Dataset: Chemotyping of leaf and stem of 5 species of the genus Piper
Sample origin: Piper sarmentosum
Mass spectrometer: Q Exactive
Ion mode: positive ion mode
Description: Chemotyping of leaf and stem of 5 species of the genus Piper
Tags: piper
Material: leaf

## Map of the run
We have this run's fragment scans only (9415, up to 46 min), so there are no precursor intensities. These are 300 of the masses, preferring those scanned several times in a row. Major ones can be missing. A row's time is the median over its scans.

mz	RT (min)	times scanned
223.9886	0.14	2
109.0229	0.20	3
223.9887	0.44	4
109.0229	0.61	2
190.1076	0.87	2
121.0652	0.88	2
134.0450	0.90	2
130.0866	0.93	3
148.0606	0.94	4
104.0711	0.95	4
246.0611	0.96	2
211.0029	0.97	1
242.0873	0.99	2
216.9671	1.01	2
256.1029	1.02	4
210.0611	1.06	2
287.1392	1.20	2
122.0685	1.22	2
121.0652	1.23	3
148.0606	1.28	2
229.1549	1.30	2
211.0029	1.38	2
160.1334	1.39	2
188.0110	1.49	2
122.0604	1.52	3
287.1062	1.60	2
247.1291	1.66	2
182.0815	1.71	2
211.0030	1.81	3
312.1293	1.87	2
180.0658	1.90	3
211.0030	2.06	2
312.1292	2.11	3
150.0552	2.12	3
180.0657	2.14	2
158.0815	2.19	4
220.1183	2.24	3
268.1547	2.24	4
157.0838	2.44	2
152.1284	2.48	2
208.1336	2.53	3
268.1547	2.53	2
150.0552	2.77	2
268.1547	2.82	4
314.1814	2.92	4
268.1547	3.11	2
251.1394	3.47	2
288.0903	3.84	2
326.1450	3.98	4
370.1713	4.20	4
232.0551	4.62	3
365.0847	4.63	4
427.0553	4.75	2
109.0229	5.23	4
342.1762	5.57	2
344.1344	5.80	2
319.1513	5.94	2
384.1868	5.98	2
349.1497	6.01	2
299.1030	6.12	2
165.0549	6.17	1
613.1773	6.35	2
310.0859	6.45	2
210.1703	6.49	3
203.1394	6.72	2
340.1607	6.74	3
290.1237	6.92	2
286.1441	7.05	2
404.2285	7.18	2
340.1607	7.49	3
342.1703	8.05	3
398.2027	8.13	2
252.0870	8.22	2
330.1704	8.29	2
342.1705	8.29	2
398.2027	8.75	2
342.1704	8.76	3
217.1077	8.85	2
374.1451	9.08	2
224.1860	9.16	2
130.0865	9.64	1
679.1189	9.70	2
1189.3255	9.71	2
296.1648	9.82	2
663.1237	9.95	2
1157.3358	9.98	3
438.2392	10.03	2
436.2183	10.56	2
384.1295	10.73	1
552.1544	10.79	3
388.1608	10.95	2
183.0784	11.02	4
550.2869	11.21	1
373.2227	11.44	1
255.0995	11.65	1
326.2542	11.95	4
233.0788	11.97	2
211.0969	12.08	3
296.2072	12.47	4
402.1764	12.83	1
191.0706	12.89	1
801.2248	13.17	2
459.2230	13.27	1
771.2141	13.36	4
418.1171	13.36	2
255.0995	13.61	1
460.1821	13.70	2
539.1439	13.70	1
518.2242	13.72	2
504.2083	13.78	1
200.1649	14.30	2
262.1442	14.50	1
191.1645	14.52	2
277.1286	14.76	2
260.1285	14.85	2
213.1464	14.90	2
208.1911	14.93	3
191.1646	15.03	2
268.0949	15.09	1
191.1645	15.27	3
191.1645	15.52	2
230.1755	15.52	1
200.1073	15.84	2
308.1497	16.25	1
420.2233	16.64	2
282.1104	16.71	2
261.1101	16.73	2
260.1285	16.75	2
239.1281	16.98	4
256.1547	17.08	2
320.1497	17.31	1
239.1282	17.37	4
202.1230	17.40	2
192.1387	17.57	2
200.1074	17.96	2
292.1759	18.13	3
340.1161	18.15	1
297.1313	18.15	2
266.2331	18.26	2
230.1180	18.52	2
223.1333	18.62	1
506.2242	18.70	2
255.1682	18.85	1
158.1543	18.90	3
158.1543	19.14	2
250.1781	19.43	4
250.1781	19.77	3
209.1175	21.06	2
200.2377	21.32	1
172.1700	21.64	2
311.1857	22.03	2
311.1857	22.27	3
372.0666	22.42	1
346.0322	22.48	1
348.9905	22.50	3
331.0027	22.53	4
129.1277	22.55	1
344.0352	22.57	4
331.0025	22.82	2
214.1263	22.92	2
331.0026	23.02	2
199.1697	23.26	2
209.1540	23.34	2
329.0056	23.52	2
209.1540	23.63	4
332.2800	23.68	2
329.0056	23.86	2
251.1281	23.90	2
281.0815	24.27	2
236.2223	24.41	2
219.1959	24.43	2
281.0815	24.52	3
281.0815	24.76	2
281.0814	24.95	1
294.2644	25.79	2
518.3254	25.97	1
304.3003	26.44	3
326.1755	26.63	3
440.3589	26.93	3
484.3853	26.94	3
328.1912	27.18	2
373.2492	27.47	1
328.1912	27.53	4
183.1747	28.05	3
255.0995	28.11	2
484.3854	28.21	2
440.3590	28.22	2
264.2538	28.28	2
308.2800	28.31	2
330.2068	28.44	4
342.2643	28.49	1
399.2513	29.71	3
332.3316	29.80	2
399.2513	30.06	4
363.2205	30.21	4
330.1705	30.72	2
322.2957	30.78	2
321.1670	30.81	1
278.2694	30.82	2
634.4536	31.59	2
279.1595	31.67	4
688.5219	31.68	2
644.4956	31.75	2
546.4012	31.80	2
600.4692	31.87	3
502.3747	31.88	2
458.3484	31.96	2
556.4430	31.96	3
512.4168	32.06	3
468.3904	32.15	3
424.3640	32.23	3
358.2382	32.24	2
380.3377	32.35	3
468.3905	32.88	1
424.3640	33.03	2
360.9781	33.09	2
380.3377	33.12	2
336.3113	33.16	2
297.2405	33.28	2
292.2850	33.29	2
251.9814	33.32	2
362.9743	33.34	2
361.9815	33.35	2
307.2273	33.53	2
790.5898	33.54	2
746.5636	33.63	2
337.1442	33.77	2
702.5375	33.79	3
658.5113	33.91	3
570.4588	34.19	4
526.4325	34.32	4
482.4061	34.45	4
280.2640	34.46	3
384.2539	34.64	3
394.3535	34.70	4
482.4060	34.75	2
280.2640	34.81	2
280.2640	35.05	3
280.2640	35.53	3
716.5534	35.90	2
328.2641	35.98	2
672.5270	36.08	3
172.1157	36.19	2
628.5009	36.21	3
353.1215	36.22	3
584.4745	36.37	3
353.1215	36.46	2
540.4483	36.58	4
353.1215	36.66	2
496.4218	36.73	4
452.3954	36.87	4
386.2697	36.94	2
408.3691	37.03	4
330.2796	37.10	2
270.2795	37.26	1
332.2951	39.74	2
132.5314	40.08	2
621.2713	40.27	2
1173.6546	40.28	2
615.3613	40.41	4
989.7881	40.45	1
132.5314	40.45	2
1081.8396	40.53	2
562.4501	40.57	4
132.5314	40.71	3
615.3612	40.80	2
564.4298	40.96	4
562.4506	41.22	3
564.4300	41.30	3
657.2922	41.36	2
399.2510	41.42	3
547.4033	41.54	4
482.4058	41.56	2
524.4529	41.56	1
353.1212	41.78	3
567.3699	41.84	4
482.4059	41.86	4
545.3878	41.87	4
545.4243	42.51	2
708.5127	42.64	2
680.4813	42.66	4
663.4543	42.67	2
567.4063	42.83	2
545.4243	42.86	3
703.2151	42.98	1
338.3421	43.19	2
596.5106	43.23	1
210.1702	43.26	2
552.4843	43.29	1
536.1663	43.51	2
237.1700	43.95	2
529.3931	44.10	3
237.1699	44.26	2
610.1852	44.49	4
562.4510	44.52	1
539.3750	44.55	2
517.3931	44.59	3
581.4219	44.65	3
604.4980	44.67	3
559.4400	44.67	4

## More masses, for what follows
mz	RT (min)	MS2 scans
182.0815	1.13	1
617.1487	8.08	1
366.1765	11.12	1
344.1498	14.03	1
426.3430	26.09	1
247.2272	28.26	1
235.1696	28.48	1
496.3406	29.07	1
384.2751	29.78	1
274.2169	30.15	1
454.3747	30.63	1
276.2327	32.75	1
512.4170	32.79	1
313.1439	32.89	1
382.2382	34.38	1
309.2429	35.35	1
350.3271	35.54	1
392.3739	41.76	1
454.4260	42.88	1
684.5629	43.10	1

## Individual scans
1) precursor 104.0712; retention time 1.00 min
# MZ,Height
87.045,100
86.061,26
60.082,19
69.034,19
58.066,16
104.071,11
[M+H]+, C4H9NO2, NCCCC(=O)O, gamma-Aminobutyric acid [level 2] Isomers are not excluded.
Annotated peaks: 104.071 precursor; 87.045 C4H7O2+ (NH3 lost); 86.061 C4H8NO+ (H2O lost); 69.034 C4H5O+ (H2O + NH3 lost); 60.082 C3H10N+ (CO2 lost)

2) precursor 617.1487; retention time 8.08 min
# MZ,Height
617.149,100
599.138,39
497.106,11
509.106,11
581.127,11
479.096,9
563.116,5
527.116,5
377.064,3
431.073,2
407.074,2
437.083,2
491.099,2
Likely Vicenin 2, O=c1cc(-c2ccc(O)cc2)oc2c(C3OC(CO)C(O)C(O)C3O)c(O)c(C3OC(CO)C(O)C(O)C3O)c(O)c12 (C27H30O15, [M+Na]+).
Annotated peaks: 617.149 precursor; 599.138 C27H28NaO14+ (H2O lost); 527.116 C24H24NaO12+ (C3H6O3 lost); 509.106 C24H22NaO11+; 497.106 C23H22NaO11+; 491.099 C26H19O10+; 479.096 C23H20NaO10+; 407.074 C20H16NaO8+; 377.064 C19H14NaO7+
Ranked candidates for C27H30O15 [M+Na]+: Vicenin 2, O=c1cc(-c2ccc(O)cc2)oc2c(C3OC(CO)C(O)C(O)C3O)c(O)c(C3OC(CO)C(O)C(O)C3O)c(O)c12 0.83; O=c1c(-c2ccc(O)cc2)coc2c(C3OC(CO)C(O)C(O)C3O)c(O)c(C3OC(CO)C(O)C(O)C3O)c(O)c12 0.04; none of these 0.13

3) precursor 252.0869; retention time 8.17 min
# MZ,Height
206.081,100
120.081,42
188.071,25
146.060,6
Likely n-carboxyacetyl-d-phenylalanine, O=C(O)CC(=O)NC(Cc1ccccc1)C(=O)O (C12H13NO5, [M+H]+). Likely class: Carboxylic acids and derivatives.
Annotated peaks: 206.081 C11H12NO3+ (CH2O2 lost); 188.071 C11H10NO2+ (CH2O2 + H2O lost); 146.060 C9H8NO+; 120.081 C8H10N+ phenylalanine immonium
Ranked candidates for C12H13NO5 [M+H]+: n-carboxyacetyl-d-phenylalanine, O=C(O)CC(=O)NC(Cc1ccccc1)C(=O)O 0.75; none of these 0.25

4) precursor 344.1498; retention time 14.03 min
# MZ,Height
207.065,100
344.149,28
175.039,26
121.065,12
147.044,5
Neutral formula C19H21NO5 ([M+H]+); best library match N-trans-Sinapoyltyramine, SMILES COc1cc(C=CC(=O)NCCc2ccc(O)cc2)cc(OC)c1O.
Annotated peaks: 344.149 precursor; 207.065 C11H11O4+; 175.039 C10H7O3+; 147.044 C9H7O2+ coumaroyl acylium; 121.065 C8H9O+

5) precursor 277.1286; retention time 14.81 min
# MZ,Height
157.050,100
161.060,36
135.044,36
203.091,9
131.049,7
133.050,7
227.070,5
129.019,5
Likely Triethyl citrate, CCOC(=O)CC(O)(CC(=O)OCC)C(=O)OCC (C12H20O7, [M+H]+). Likely class: Carboxylic acids and derivatives.
Annotated peaks: 203.091 C9H15O5+ (C3H6O2 lost); 161.060 C10H9O2+; 157.050 C7H9O4+; 135.044 C8H7O2+; 133.050 C5H9O4+; 131.049 C9H7O+; 129.019 C5H5O4+
Ranked candidates for C12H20O7 [M+H]+: Triethyl citrate, CCOC(=O)CC(O)(CC(=O)OCC)C(=O)OCC 0.83; none of these 0.17

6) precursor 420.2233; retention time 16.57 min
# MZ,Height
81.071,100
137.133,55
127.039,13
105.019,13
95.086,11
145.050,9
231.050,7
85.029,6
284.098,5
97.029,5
[M+NH4]+ of C19H30O9; a weak lead is C=CC(C)(CCC=C(C)C)OC1OC(COC(=O)CC(=O)O)C(O)C(O)C1O or something close to it.
Annotated peaks: 284.098 C9H18NO9+; 231.050 C9H11O7+; 145.050 C6H9O4+; 137.133 C10H17+; 127.039 C6H7O3+; 105.019 C3H5O4+; 97.029 C5H5O2+; 95.086 C7H11+; 85.029 C4H5O2+; 81.071 C6H9+
Ranked candidates for C19H30O9 [M+NH4]+: C=CC(C)(CCC=C(C)C)OC1OC(COC(=O)CC(=O)O)C(O)C(O)C1O 0.32; CC(C)=CCCC(C)=CCOC1OC(COC(=O)CC(=O)O)C(O)C(O)C1O 0.32; none of these 0.36

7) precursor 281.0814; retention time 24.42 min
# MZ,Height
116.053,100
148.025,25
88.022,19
[M+H]+ of C10H20N2OS3; a weak lead is S-(diethylcarbamothioylsulfanyl) N,N-diethylcarbamothioate, CCN(CC)C(=O)SSC(=S)N(CC)CC or something close to it.
Annotated peaks: 148.025 C5H10NS2+; 116.053 C5H10NS+; 88.022 C3H6NS+
Ranked candidates for C10H20N2OS3 [M+H]+: S-(diethylcarbamothioylsulfanyl) N,N-diethylcarbamothioate, CCN(CC)C(=O)SSC(=S)N(CC)CC 0.43; none of these 0.57

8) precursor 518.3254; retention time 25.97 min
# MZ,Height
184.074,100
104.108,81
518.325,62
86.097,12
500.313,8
Fragments are those of a lysophosphatidylcholine. Mass fits LPC 18:3, C26H48NO7P, as [M+H]+. The chain is known only by its carbons and double bonds.
Annotated peaks: 518.325 precursor; 500.313 C26H47NO6P+ (H2O lost); 184.074 C5H15NO4P+; 104.108 C5H14NO+; 86.097 C5H12N+

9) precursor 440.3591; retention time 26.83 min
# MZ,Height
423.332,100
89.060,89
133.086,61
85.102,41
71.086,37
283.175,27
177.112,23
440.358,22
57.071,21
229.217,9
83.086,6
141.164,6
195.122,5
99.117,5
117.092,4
[M+NH4]+ of C22H46O7; a weak lead is CCCCCCCCCCOCCOCCOCCOCCOCCOCCO or something close to it. Likely class: Organooxygen compounds.
Annotated peaks: 440.358 precursor; 423.332 C22H47O7+ (NH3 lost); 283.175 C12H27O7+; 229.217 C14H29O2+; 195.122 C8H19O5+; 177.112 C8H17O4+; 141.164 C10H21+; 133.086 C6H13O3+; 117.092 C6H13O2+; 99.117 C7H15+; 89.060 C4H9O2+; 85.102 C6H13+; 83.086 C6H11+; 71.086 C5H11+; 57.071 C4H9+
Ranked candidates for C22H46O7 [M+NH4]+: CCCCCCCCCCOCCOCCOCCOCCOCCOCCO 0.46; CC(C)CCCCCCCOCCOCCOCCOCCOCCOCCO 0.06; none of these 0.48

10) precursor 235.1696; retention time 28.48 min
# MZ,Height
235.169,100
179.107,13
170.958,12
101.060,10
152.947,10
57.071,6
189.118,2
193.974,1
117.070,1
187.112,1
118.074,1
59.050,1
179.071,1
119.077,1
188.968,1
Tentatively 3,5-Ditert-butyl-4-hydroxybenzaldehyde, CC(C)(C)c1cc(C=O)cc(C(C)(C)C)c1O (C15H22O2, [M+H]+).
Annotated peaks: 235.169 precursor; 187.112 C13H15O+; 179.107 C11H15O2+ (C4H8 lost); 117.070 C9H9+; 101.060 C5H9O2+; 59.050 C3H7O+; 57.071 C4H9+
Ranked candidates for C15H22O2 [M+H]+: 3,5-Ditert-butyl-4-hydroxybenzaldehyde, CC(C)(C)c1cc(C=O)cc(C(C)(C)C)c1O 0.62; 3,5-Di-tert-butylsalicylaldehyde, CC(C)(C)c1cc(C=O)c(O)c(C(C)(C)C)c1 0.16; none of these 0.22

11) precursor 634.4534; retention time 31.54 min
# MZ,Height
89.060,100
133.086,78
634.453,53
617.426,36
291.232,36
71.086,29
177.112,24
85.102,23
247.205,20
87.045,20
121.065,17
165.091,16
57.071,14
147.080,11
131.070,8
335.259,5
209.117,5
Putatively Nonoxynol-9 (C33H60O10, [M+NH4]+): CCCCCCCCCc1ccc(OCCOCCOCCOCCOCCOCCOCCOCCOCCO)cc1.
Annotated peaks: 634.453 precursor; 617.426 C33H61O10+ (NH3 lost); 335.259 C21H35O3+; 291.232 C19H31O2+; 247.205 C17H27O+; 209.117 C12H17O3+; 177.112 C8H17O4+; 165.091 C10H13O2+; 147.080 C10H11O+; 133.086 C6H13O3+; 131.070 C6H11O3+; 121.065 C8H9O+; 89.060 C4H9O2+; 87.045 C4H7O2+; 85.102 C6H13+; 71.086 C5H11+; 57.071 C4H9+

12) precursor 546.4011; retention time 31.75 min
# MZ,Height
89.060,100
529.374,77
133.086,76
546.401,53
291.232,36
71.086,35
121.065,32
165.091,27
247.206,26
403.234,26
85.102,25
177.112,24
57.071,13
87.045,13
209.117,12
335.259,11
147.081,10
Tentatively CCCCCCCCCc1ccc(OCCOCCOCCOCCOCCOCCOCCO)cc1 (C29H52O8, [M+NH4]+).
Annotated peaks: 546.401 precursor; 529.374 C29H53O8+ (NH3 lost); 403.234 C20H35O8+; 291.232 C19H31O2+; 247.206 C17H27O+; 209.117 C12H17O3+; 165.091 C10H13O2+; 147.081 C10H11O+; 121.065 C8H9O+; 87.045 C4H7O2+; 85.102 C6H13+; 71.086 C5H11+; 57.071 C4H9+
Ranked candidates for C29H52O8 [M+NH4]+: CCCCCCCCCc1ccc(OCCOCCOCCOCCOCCOCCOCCO)cc1 0.56; CCCCCCC(C)(C)c1ccc(OCCOCCOCCOCCOCCOCCOCCO)cc1 0.09; CCC(C)CCC(CC)c1ccc(OCCOCCOCCOCCOCCOCCOCCO)cc1 0.04; none of these 0.31

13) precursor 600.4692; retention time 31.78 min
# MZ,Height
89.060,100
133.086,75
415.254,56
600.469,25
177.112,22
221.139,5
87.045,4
[M+NH4]+ of C30H62O10; probably Polidocanol, CCCCCCCCCCCCOCCOCCOCCOCCOCCOCCOCCOCCOCCO or a near isomer.
Annotated peaks: 600.469 precursor; 415.254 C18H39O10+; 221.139 C10H21O5+; 177.112 C8H17O4+; 133.086 C6H13O3+; 89.060 C4H9O2+; 87.045 C4H7O2+

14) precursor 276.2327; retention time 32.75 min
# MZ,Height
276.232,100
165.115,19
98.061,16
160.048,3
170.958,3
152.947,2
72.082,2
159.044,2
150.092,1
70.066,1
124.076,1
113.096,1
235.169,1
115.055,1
Tentatively the lipid FA 14:3 amide of pyrrolidine (C18H29NO, [M+H]+).
Annotated peaks: 276.232 precursor; 165.115 C10H15NO+•; 150.092 C9H12NO+; 124.076 C7H10NO+; 115.055 C9H7+; 113.096 C7H13O+; 98.061 C5H8NO+; 72.082 C4H10N+; 70.066 C4H8N+

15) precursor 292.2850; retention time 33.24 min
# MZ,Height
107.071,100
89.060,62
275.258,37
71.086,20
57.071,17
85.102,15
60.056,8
[M+NH4]+ of C16H34O3; a weak lead is 2-(2-dodecoxyethoxy)ethanol, CCCCCCCCCCCCOCCOCCO or something close to it.
Annotated peaks: 275.258 C16H35O3+ (NH3 lost); 107.071 C4H11O3+; 85.102 C6H13+; 71.086 C5H11+; 57.071 C4H9+

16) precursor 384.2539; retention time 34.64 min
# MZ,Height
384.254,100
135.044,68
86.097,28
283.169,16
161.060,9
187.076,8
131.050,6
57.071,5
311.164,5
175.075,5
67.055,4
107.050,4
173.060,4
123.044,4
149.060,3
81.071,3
C24H33NO3, seen as [M+H]+. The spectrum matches guineensine, CC(C)CNC(=O)C=CC=CCCCCCCC=Cc1ccc2c(c1)OCO2 (MSI level 2). Branching and double-bond position are not determined by this spectrum.
Annotated peaks: 384.254 precursor; 311.164 C20H23O3+ (C4H11N lost); 283.169 C19H23O2+; 187.076 C12H11O2+; 175.075 C11H11O2+; 173.060 C11H9O2+; 161.060 C10H9O2+; 149.060 C9H9O2+; 135.044 C8H7O2+; 131.050 C9H7O+; 123.044 C7H7O2+; 107.050 C7H7O+; 86.097 C5H12N+; 81.071 C6H9+; 67.055 C5H7+; 57.071 C4H9+

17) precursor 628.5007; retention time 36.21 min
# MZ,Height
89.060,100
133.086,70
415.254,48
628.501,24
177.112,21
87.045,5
[M+NH4]+ of C32H66O10; a weak lead is CCCCCCCCCCCCCCOCCOCCOCCOCCOCCOCCOCCOCCOCCO or something close to it.
Annotated peaks: 628.501 precursor; 415.254 C18H39O10+; 177.112 C8H17O4+; 133.086 C6H13O3+; 89.060 C4H9O2+; 87.045 C4H7O2+

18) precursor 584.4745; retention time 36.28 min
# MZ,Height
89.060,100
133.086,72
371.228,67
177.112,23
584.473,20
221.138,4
[M+NH4]+ of C30H62O9; a weak lead is CCCCCCCCCCCCCCOCCOCCOCCOCCOCCOCCOCCOCCO or something close to it. Likely class: Organooxygen compounds.
Annotated peaks: 584.473 precursor; 371.228 C16H35O9+; 221.138 C10H21O5+; 177.112 C8H17O4+; 133.086 C6H13O3+; 89.060 C4H9O2+

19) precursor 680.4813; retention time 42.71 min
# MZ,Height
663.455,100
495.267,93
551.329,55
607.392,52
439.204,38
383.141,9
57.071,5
Likely Tris(2,4-di-tert-butylphenyl)phosphate, CC(C)(C)c1ccc(OP(=O)(Oc2ccc(C(C)(C)C)cc2C(C)(C)C)Oc2ccc(C(C)(C)C)cc2C(C)(C)C)c(C(C)(C)C)c1 (C42H63O4P, [M+NH4]+).
Annotated peaks: 663.455 C42H64O4P+ (NH3 lost); 607.392 C38H56O4P+ (C4H11N lost); 551.329 C34H48O4P+; 495.267 C30H40O4P+; 439.204 C26H32O4P+; 383.141 C22H24O4P+; 57.071 C4H9+
Ranked candidates for C42H63O4P [M+NH4]+: Tris(2,4-di-tert-butylphenyl)phosphate, CC(C)(C)c1ccc(OP(=O)(Oc2ccc(C(C)(C)C)cc2C(C)(C)C)Oc2ccc(C(C)(C)C)cc2C(C)(C)C)c(C(C)(C)C)c1 0.72; tris(3,5-ditert-butylphenyl) phosphate, CC(C)(C)c1cc(OP(=O)(Oc2cc(C(C)(C)C)cc(C(C)(C)C)c2)Oc2cc(C(C)(C)C)cc(C(C)(C)C)c2)cc(C(C)(C)C)c1 0.04; none of these 0.24

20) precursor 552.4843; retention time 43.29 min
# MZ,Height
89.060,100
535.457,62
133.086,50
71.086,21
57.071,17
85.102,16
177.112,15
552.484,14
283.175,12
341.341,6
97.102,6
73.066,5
[M+NH4]+ of C30H62O7; a weak lead is CCCCCCCCCCCCCCCCCCOCCOCCOCCOCCOCCOCCO or something close to it. Likely class: Organooxygen compounds.
Annotated peaks: 552.484 precursor; 535.457 C30H63O7+ (NH3 lost); 283.175 C12H27O7+; 97.102 C7H13+; 85.102 C6H13+; 73.066 C4H9O+; 71.086 C5H11+; 57.071 C4H9+

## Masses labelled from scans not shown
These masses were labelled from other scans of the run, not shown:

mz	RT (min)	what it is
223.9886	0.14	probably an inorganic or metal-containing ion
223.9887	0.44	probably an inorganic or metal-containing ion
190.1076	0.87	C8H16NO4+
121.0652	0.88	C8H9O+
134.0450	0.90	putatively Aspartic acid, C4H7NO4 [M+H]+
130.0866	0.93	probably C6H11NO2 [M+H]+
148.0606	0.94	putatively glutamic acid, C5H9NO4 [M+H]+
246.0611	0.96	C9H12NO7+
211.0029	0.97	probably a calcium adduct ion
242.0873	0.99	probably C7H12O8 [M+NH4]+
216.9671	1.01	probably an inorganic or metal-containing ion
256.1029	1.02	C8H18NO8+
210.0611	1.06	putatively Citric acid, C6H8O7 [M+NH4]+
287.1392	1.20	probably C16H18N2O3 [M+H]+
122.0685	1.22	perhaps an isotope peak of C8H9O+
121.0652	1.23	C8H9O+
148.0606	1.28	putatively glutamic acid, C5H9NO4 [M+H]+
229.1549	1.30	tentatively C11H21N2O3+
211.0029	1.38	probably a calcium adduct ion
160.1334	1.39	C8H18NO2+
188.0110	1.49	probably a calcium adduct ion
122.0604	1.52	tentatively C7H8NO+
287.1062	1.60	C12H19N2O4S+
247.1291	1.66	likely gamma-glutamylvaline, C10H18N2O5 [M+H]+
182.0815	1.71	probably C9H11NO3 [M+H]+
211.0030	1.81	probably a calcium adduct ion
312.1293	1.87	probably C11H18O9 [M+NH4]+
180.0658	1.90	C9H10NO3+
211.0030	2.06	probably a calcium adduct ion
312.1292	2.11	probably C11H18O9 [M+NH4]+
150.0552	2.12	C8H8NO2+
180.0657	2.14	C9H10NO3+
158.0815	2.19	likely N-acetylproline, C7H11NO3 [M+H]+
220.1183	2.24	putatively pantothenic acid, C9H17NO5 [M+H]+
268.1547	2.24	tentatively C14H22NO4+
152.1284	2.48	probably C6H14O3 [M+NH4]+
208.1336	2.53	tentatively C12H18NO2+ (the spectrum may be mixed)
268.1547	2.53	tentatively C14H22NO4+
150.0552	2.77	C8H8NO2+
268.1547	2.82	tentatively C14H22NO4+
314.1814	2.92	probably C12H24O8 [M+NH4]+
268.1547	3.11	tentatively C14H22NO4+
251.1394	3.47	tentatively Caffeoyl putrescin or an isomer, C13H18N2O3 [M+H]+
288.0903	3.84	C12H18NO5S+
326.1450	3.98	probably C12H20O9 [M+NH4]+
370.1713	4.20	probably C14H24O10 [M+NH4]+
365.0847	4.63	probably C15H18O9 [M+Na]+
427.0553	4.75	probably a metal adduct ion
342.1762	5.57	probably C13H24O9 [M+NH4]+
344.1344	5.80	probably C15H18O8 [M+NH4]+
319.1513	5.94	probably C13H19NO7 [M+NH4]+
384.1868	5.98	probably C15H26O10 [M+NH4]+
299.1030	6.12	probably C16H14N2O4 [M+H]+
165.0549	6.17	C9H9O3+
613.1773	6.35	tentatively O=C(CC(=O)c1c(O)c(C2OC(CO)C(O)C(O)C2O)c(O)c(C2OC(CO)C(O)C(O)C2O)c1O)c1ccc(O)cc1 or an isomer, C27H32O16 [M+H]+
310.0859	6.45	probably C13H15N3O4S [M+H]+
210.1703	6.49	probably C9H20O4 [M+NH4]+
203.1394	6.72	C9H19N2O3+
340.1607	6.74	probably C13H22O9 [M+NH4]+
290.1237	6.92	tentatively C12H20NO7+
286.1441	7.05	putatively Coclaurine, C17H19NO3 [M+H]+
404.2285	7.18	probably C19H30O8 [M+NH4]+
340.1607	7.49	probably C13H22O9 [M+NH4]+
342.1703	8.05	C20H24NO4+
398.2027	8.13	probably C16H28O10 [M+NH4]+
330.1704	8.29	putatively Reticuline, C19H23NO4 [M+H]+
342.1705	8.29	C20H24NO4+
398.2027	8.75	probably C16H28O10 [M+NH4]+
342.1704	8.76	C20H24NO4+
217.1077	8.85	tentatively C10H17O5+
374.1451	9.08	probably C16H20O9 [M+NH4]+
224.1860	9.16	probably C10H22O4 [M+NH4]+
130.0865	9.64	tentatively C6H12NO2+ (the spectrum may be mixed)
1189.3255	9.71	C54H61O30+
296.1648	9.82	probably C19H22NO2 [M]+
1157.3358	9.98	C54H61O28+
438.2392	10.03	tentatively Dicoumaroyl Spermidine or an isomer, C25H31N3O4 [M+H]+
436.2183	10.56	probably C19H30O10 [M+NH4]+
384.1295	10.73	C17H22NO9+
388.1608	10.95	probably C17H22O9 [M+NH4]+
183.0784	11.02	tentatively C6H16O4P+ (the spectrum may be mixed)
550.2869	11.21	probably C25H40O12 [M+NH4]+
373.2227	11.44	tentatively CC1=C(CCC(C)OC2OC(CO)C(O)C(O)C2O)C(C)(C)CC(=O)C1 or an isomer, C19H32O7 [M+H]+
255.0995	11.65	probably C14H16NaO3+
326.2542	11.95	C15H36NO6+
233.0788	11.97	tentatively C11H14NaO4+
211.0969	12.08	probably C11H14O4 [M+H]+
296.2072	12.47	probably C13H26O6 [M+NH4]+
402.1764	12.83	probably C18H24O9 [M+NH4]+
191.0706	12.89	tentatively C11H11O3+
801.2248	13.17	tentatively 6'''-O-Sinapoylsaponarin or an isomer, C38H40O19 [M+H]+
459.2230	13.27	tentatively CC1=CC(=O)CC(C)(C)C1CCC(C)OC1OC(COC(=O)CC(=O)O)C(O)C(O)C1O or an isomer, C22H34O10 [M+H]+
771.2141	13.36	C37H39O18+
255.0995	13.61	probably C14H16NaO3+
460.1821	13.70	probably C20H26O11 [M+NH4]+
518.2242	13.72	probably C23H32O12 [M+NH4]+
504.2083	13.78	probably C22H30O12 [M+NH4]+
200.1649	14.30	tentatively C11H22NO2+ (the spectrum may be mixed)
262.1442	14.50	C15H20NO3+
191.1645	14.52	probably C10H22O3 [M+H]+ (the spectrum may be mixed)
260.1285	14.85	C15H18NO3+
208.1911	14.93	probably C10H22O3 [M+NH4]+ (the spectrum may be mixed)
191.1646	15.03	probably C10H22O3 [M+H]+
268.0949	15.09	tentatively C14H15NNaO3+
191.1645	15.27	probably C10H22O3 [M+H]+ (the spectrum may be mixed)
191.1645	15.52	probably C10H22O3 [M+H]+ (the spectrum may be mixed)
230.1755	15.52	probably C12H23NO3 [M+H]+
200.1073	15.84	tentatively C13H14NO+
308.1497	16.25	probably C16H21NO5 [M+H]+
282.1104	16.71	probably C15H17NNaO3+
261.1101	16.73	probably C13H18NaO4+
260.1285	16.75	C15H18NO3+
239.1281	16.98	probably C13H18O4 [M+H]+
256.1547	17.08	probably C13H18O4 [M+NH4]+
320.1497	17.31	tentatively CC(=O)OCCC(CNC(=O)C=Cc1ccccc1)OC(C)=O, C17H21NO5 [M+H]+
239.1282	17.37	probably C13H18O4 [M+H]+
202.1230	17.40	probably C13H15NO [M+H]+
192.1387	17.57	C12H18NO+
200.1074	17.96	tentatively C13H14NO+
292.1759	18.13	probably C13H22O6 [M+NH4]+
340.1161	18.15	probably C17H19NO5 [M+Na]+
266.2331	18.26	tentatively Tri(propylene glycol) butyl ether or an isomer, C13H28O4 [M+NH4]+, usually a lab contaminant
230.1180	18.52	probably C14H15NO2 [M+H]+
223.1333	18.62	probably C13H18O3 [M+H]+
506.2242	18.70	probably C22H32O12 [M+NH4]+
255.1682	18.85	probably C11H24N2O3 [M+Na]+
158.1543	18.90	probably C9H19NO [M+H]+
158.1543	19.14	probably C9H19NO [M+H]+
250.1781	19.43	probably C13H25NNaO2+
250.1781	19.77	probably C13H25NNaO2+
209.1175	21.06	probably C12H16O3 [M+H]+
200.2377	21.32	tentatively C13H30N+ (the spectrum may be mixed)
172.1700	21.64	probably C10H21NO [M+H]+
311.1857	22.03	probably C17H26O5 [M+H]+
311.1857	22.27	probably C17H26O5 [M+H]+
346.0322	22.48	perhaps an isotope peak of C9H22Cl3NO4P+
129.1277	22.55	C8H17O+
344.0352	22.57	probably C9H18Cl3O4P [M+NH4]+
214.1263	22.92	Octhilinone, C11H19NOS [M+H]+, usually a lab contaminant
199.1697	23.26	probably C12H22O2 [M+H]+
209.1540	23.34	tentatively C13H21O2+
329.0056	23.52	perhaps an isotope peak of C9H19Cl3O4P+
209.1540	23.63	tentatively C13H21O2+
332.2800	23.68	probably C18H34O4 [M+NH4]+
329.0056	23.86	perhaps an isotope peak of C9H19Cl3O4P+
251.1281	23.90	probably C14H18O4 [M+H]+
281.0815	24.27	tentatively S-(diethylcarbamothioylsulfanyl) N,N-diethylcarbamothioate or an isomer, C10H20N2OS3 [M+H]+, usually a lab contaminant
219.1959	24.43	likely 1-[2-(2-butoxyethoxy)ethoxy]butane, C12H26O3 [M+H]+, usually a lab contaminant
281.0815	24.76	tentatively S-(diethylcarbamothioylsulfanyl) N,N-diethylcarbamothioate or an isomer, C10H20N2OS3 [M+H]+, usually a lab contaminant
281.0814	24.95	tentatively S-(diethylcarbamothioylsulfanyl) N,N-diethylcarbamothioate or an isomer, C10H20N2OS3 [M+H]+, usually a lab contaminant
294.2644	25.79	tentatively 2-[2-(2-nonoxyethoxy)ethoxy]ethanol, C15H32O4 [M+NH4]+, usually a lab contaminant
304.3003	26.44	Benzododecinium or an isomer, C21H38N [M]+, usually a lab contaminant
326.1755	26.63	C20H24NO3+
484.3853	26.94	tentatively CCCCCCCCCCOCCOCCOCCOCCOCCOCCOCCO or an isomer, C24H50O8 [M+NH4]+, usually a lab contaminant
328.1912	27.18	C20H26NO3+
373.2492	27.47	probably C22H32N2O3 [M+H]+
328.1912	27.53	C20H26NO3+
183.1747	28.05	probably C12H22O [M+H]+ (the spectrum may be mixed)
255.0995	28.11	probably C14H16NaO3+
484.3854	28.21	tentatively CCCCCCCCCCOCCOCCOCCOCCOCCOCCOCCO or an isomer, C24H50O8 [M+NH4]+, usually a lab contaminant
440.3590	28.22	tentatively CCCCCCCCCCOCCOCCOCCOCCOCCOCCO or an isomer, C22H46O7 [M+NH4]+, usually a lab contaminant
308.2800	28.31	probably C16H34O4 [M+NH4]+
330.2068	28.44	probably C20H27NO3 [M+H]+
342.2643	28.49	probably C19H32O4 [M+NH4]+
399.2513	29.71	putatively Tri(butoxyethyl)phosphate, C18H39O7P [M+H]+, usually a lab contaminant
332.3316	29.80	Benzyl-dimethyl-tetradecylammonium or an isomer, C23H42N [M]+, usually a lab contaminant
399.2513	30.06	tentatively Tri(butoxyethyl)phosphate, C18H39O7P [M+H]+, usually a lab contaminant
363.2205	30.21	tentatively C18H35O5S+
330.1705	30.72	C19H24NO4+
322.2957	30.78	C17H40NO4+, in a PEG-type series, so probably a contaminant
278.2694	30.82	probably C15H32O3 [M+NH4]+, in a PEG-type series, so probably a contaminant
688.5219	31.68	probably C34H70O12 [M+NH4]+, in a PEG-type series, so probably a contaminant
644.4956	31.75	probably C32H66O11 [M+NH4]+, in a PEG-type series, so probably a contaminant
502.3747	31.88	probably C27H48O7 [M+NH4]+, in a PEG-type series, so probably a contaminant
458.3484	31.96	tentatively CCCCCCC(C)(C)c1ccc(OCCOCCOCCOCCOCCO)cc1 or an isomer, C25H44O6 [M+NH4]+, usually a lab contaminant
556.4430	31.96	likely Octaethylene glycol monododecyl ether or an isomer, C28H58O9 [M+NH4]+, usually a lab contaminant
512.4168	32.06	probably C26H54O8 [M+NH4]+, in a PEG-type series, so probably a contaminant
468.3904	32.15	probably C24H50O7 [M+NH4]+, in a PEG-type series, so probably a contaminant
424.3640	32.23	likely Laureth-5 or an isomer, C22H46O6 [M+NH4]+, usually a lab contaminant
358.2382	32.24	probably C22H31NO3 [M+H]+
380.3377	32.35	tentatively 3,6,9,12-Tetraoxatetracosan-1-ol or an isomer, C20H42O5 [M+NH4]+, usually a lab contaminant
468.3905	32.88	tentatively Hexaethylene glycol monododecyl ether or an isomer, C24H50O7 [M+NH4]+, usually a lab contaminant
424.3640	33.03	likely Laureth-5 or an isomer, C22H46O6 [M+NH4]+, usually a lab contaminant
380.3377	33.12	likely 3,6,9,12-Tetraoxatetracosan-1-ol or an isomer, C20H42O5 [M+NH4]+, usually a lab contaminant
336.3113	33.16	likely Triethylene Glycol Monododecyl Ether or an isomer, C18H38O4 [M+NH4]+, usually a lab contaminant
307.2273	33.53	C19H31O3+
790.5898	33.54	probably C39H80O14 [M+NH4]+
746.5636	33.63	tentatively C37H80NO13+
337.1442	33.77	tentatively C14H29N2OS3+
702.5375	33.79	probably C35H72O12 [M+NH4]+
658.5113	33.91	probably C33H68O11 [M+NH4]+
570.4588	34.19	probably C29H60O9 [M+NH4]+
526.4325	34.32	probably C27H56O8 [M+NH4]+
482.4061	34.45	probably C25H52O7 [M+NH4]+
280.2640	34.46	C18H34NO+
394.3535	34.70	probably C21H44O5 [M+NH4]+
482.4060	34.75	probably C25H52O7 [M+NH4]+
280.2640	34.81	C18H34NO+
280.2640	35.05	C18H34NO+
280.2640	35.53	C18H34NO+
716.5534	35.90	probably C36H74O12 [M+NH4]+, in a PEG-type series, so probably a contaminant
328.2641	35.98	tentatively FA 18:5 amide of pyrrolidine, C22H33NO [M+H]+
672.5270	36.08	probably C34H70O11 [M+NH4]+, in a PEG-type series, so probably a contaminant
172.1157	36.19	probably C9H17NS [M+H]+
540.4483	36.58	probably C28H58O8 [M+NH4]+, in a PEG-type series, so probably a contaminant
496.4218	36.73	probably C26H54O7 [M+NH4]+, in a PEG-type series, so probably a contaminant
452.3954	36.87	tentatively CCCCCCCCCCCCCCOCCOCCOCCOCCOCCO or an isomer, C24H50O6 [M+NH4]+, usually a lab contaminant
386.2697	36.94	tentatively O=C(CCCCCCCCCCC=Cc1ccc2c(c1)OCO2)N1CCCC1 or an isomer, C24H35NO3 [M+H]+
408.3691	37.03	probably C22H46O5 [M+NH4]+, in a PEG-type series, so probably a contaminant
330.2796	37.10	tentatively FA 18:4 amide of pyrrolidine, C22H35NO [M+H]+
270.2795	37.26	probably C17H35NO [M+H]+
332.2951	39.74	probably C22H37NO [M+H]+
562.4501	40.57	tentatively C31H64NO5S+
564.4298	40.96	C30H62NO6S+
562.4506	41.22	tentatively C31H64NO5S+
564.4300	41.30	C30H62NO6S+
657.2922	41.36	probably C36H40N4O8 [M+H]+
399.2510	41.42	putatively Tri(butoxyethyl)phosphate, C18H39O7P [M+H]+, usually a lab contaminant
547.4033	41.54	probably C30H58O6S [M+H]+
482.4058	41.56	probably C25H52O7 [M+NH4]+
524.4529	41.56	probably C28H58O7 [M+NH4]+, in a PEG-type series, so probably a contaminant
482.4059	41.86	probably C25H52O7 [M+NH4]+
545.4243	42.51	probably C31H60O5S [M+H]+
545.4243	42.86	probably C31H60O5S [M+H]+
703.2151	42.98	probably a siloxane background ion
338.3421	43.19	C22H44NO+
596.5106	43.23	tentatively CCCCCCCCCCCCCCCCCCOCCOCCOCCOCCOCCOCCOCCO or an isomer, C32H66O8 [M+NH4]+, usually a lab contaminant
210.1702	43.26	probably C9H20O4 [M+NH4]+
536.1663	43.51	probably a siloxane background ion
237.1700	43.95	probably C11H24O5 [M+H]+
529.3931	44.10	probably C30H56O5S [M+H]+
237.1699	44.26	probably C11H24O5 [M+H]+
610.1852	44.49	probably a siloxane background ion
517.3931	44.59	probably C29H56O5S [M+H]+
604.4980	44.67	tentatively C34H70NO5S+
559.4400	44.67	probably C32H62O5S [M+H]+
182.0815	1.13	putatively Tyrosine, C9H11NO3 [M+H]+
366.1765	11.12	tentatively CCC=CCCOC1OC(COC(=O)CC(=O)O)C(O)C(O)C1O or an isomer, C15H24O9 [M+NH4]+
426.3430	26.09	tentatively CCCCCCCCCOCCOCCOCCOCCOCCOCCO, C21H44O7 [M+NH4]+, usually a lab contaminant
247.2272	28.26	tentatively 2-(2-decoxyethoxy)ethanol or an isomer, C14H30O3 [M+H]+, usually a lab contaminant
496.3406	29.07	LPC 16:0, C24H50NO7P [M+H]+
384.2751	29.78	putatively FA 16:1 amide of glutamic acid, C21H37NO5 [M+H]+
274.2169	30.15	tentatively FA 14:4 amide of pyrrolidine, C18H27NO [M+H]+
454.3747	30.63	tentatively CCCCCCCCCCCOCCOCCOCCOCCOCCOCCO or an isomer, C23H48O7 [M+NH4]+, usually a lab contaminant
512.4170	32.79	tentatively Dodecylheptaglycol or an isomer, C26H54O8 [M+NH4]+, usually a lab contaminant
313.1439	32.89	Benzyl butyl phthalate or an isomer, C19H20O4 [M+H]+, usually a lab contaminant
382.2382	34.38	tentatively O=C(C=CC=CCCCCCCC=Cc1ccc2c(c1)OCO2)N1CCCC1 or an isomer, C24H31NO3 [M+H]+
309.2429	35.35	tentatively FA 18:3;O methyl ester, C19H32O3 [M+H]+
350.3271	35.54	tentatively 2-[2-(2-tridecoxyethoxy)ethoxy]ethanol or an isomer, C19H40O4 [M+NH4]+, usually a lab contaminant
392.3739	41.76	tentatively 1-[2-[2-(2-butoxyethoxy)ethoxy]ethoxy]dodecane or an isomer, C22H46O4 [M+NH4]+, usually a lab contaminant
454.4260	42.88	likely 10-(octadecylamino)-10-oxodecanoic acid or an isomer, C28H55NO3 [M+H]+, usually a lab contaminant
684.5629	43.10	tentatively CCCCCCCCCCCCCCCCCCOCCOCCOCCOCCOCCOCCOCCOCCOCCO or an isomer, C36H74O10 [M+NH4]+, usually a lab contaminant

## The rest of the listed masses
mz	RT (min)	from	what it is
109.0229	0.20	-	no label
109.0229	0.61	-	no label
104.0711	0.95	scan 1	putatively gamma-Aminobutyric acid, C4H9NO2 [M+H]+
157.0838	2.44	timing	probably [M+Na]+ of the molecule that gives 152.1284 (C6H14O3)
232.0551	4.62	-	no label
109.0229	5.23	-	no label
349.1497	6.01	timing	probably [M+H-H2O]+ of the molecule that gives 384.1868 (C15H26O10)
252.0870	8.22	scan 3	likely n-carboxyacetyl-d-phenylalanine, C12H13NO5 [M+H]+
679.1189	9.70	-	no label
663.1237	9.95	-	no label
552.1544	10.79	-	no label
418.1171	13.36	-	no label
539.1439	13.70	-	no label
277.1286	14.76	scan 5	likely Triethyl citrate, C12H20O7 [M+H]+, usually a lab contaminant
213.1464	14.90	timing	probably [M+Na]+ of the molecule that gives 208.1911 (C10H22O3)
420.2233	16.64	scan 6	tentatively C=CC(C)(CCC=C(C)C)OC1OC(COC(=O)CC(=O)O)C(O)C(O)C1O or an isomer, C19H30O9 [M+NH4]+
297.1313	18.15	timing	probably [M+Na]+ of the molecule that gives 292.1759 (C13H22O6)
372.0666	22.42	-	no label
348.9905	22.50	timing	probably [M+Na]+ of the molecule that gives 344.0352 (C9H18Cl3O4P)
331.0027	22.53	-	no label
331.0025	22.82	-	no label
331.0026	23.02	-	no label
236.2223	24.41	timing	probably [M+NH4]+ of the molecule that gives 219.1959 (likely 1-[2-(2-butoxyethoxy)ethoxy]butane), usually a lab contaminant
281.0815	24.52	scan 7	tentatively S-(diethylcarbamothioylsulfanyl) N,N-diethylcarbamothioate or an isomer, C10H20N2OS3 [M+H]+, usually a lab contaminant
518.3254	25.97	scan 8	LPC 18:3, C26H48NO7P [M+H]+
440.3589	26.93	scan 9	tentatively CCCCCCCCCCOCCOCCOCCOCCOCCOCCO or an isomer, C22H46O7 [M+NH4]+, usually a lab contaminant
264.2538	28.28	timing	probably [M+NH4]+ of the molecule that gives 247.2272 (tentatively 2-(2-decoxyethoxy)ethanol or an isomer), usually a lab contaminant
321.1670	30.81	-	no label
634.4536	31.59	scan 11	putatively Nonoxynol-9, C33H60O10 [M+NH4]+, usually a lab contaminant
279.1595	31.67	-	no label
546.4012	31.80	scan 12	tentatively CCCCCCCCCc1ccc(OCCOCCOCCOCCOCCOCCOCCO)cc1, C29H52O8 [M+NH4]+, usually a lab contaminant
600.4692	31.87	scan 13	likely Polidocanol or an isomer, C30H62O10 [M+NH4]+, usually a lab contaminant
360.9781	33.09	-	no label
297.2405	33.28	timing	probably [M+Na]+ of the molecule that gives 292.2850 (tentatively 2-(2-dodecoxyethoxy)ethanol or an isomer), usually a lab contaminant
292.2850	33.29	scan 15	tentatively 2-(2-dodecoxyethoxy)ethanol or an isomer, C16H34O3 [M+NH4]+, usually a lab contaminant
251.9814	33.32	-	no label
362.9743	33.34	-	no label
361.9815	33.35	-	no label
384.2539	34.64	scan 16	putatively guineensine or an isomer, C24H33NO3 [M+H]+
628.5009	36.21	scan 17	tentatively CCCCCCCCCCCCCCOCCOCCOCCOCCOCCOCCOCCOCCOCCO or an isomer, C32H66O10 [M+NH4]+, usually a lab contaminant
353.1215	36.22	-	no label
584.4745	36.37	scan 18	tentatively CCCCCCCCCCCCCCOCCOCCOCCOCCOCCOCCOCCOCCO or an isomer, C30H62O9 [M+NH4]+, usually a lab contaminant
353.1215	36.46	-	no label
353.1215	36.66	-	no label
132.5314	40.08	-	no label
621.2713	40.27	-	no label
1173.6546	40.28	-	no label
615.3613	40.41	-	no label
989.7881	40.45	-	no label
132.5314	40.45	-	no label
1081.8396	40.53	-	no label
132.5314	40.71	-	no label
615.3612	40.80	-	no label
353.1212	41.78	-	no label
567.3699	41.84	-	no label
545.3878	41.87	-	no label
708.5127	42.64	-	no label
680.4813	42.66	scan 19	likely Tris(2,4-di-tert-butylphenyl)phosphate, C42H63O4P [M+NH4]+, usually a lab contaminant
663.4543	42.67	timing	probably [M+H]+ of the molecule that gives 680.4813 (likely Tris(2,4-di-tert-butylphenyl)phosphate), usually a lab contaminant
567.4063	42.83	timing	probably [M+Na]+ of the molecule that gives 545.4243 (C31H60O5S)
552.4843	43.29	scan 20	tentatively CCCCCCCCCCCCCCCCCCOCCOCCOCCOCCOCCOCCO or an isomer, C30H62O7 [M+NH4]+, usually a lab contaminant
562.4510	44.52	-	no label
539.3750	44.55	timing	probably [M+Na]+ of the molecule that gives 517.3931 (C29H56O5S)
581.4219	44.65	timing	probably [M+Na]+ of the molecule that gives 559.4400 (C32H62O5S)
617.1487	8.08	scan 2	likely Vicenin 2, C27H30O15 [M+Na]+
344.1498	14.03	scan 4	putatively N-trans-Sinapoyltyramine, C19H21NO5 [M+H]+
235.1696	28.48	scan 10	tentatively 3,5-Ditert-butyl-4-hydroxybenzaldehyde, C15H22O2 [M+H]+, usually a lab contaminant
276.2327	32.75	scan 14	tentatively FA 14:3 amide of pyrrolidine, C18H29NO [M+H]+

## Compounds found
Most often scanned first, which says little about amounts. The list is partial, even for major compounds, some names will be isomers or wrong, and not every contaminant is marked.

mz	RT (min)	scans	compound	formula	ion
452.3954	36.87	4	tentatively CCCCCCCCCCCCCCOCCOCCOCCOCCOCCO or an isomer, usually a lab contaminant	C24H50O6	[M+NH4]+
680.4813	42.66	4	likely Tris(2,4-di-tert-butylphenyl)phosphate, usually a lab contaminant	C42H63O4P	[M+NH4]+
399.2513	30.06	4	tentatively Tri(butoxyethyl)phosphate, usually a lab contaminant	C18H39O7P	[M+H]+
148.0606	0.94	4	putatively glutamic acid	C5H9NO4	[M+H]+
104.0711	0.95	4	putatively gamma-Aminobutyric acid	C4H9NO2	[M+H]+
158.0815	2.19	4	likely N-acetylproline	C7H11NO3	[M+H]+
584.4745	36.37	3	tentatively CCCCCCCCCCCCCCOCCOCCOCCOCCOCCOCCOCCOCCO or an isomer, usually a lab contaminant	C30H62O9	[M+NH4]+
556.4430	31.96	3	likely Octaethylene glycol monododecyl ether or an isomer, usually a lab contaminant	C28H58O9	[M+NH4]+
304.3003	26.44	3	Benzododecinium or an isomer, usually a lab contaminant	C21H38N	[M]+
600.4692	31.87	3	likely Polidocanol or an isomer, usually a lab contaminant	C30H62O10	[M+NH4]+
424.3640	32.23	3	likely Laureth-5 or an isomer, usually a lab contaminant	C22H46O6	[M+NH4]+
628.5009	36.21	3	tentatively CCCCCCCCCCCCCCOCCOCCOCCOCCOCCOCCOCCOCCOCCO or an isomer, usually a lab contaminant	C32H66O10	[M+NH4]+
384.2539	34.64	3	putatively guineensine or an isomer	C24H33NO3	[M+H]+
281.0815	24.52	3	tentatively S-(diethylcarbamothioylsulfanyl) N,N-diethylcarbamothioate or an isomer, usually a lab contaminant	C10H20N2OS3	[M+H]+
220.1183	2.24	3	putatively pantothenic acid	C9H17NO5	[M+H]+
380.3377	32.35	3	tentatively 3,6,9,12-Tetraoxatetracosan-1-ol or an isomer, usually a lab contaminant	C20H42O5	[M+NH4]+
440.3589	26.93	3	tentatively CCCCCCCCCCOCCOCCOCCOCCOCCOCCO or an isomer, usually a lab contaminant	C22H46O7	[M+NH4]+
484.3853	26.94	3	tentatively CCCCCCCCCCOCCOCCOCCOCCOCCOCCOCCO or an isomer, usually a lab contaminant	C24H50O8	[M+NH4]+
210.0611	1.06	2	putatively Citric acid	C6H8O7	[M+NH4]+
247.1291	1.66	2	likely gamma-glutamylvaline	C10H18N2O5	[M+H]+
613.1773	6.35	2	tentatively O=C(CC(=O)c1c(O)c(C2OC(CO)C(O)C(O)C2O)c(O)c(C2OC(CO)C(O)C(O)C2O)c1O)c1ccc(O)cc1 or an isomer	C27H32O16	[M+H]+
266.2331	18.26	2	tentatively Tri(propylene glycol) butyl ether or an isomer, usually a lab contaminant	C13H28O4	[M+NH4]+
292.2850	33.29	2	tentatively 2-(2-dodecoxyethoxy)ethanol or an isomer, usually a lab contaminant	C16H34O3	[M+NH4]+
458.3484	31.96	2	tentatively CCCCCCC(C)(C)c1ccc(OCCOCCOCCOCCOCCO)cc1 or an isomer, usually a lab contaminant	C25H44O6	[M+NH4]+
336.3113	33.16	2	likely Triethylene Glycol Monododecyl Ether or an isomer, usually a lab contaminant	C18H38O4	[M+NH4]+
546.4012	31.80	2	tentatively CCCCCCCCCc1ccc(OCCOCCOCCOCCOCCOCCOCCO)cc1, usually a lab contaminant	C29H52O8	[M+NH4]+
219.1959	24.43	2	likely 1-[2-(2-butoxyethoxy)ethoxy]butane, usually a lab contaminant	C12H26O3	[M+H]+
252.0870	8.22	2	likely n-carboxyacetyl-d-phenylalanine	C12H13NO5	[M+H]+
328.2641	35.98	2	tentatively FA 18:5 amide of pyrrolidine	C22H33NO	[M+H]+
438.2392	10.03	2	tentatively Dicoumaroyl Spermidine or an isomer	C25H31N3O4	[M+H]+
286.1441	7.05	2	putatively Coclaurine	C17H19NO3	[M+H]+
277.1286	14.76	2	likely Triethyl citrate, usually a lab contaminant	C12H20O7	[M+H]+
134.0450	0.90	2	putatively Aspartic acid	C4H7NO4	[M+H]+
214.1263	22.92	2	Octhilinone, usually a lab contaminant	C11H19NOS	[M+H]+
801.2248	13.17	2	tentatively 6'''-O-Sinapoylsaponarin or an isomer	C38H40O19	[M+H]+
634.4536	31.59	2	putatively Nonoxynol-9, usually a lab contaminant	C33H60O10	[M+NH4]+
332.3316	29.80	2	Benzyl-dimethyl-tetradecylammonium or an isomer, usually a lab contaminant	C23H42N	[M]+
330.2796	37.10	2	tentatively FA 18:4 amide of pyrrolidine	C22H35NO	[M+H]+
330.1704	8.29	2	putatively Reticuline	C19H23NO4	[M+H]+
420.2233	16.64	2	tentatively C=CC(C)(CCC=C(C)C)OC1OC(COC(=O)CC(=O)O)C(O)C(O)C1O or an isomer	C19H30O9	[M+NH4]+
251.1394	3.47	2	tentatively Caffeoyl putrescin or an isomer	C13H18N2O3	[M+H]+
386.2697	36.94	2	tentatively O=C(CCCCCCCCCCC=Cc1ccc2c(c1)OCO2)N1CCCC1 or an isomer	C24H35NO3	[M+H]+
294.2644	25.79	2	tentatively 2-[2-(2-nonoxyethoxy)ethoxy]ethanol, usually a lab contaminant	C15H32O4	[M+NH4]+
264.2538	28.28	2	tentatively 2-(2-decoxyethoxy)ethanol or an isomer, usually a lab contaminant	C14H30O3	probably [M+NH4]+
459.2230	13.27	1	tentatively CC1=CC(=O)CC(C)(C)C1CCC(C)OC1OC(COC(=O)CC(=O)O)C(O)C(O)C1O or an isomer	C22H34O10	[M+H]+
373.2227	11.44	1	tentatively CC1=C(CCC(C)OC2OC(CO)C(O)C(O)C2O)C(C)(C)CC(=O)C1 or an isomer	C19H32O7	[M+H]+
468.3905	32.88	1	tentatively Hexaethylene glycol monododecyl ether or an isomer, usually a lab contaminant	C24H50O7	[M+NH4]+
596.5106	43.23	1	tentatively CCCCCCCCCCCCCCCCCCOCCOCCOCCOCCOCCOCCOCCO or an isomer, usually a lab contaminant	C32H66O8	[M+NH4]+
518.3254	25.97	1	LPC 18:3	C26H48NO7P	[M+H]+
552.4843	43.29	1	tentatively CCCCCCCCCCCCCCCCCCOCCOCCOCCOCCOCCOCCO or an isomer, usually a lab contaminant	C30H62O7	[M+NH4]+
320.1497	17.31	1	tentatively CC(=O)OCCC(CNC(=O)C=Cc1ccccc1)OC(C)=O	C17H21NO5	[M+H]+
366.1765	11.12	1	tentatively CCC=CCCOC1OC(COC(=O)CC(=O)O)C(O)C(O)C1O or an isomer	C15H24O9	[M+NH4]+
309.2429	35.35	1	tentatively FA 18:3;O methyl ester	C19H32O3	[M+H]+
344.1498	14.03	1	putatively N-trans-Sinapoyltyramine	C19H21NO5	[M+H]+
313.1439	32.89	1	Benzyl butyl phthalate or an isomer, usually a lab contaminant	C19H20O4	[M+H]+
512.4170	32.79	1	tentatively Dodecylheptaglycol or an isomer, usually a lab contaminant	C26H54O8	[M+NH4]+
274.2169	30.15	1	tentatively FA 14:4 amide of pyrrolidine	C18H27NO	[M+H]+
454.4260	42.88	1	likely 10-(octadecylamino)-10-oxodecanoic acid or an isomer, usually a lab contaminant	C28H55NO3	[M+H]+
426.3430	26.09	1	tentatively CCCCCCCCCOCCOCCOCCOCCOCCOCCO, usually a lab contaminant	C21H44O7	[M+NH4]+
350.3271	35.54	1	tentatively 2-[2-(2-tridecoxyethoxy)ethoxy]ethanol or an isomer, usually a lab contaminant	C19H40O4	[M+NH4]+
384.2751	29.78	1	putatively FA 16:1 amide of glutamic acid	C21H37NO5	[M+H]+
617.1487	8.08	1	likely Vicenin 2	C27H30O15	[M+Na]+
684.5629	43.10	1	tentatively CCCCCCCCCCCCCCCCCCOCCOCCOCCOCCOCCOCCOCCOCCOCCO or an isomer, usually a lab contaminant	C36H74O10	[M+NH4]+
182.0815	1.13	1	putatively Tyrosine	C9H11NO3	[M+H]+
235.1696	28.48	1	tentatively 3,5-Ditert-butyl-4-hydroxybenzaldehyde, usually a lab contaminant	C15H22O2	[M+H]+
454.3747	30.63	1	tentatively CCCCCCCCCCCOCCOCCOCCOCCOCCOCCO or an isomer, usually a lab contaminant	C23H48O7	[M+NH4]+
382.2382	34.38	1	tentatively O=C(C=CC=CCCCCCCC=Cc1ccc2c(c1)OCO2)N1CCCC1 or an isomer	C24H31NO3	[M+H]+
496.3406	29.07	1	LPC 16:0	C24H50NO7P	[M+H]+
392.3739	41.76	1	tentatively 1-[2-[2-(2-butoxyethoxy)ethoxy]ethoxy]dodecane or an isomer, usually a lab contaminant	C22H46O4	[M+NH4]+
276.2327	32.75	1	tentatively FA 14:3 amide of pyrrolidine	C18H29NO	[M+H]+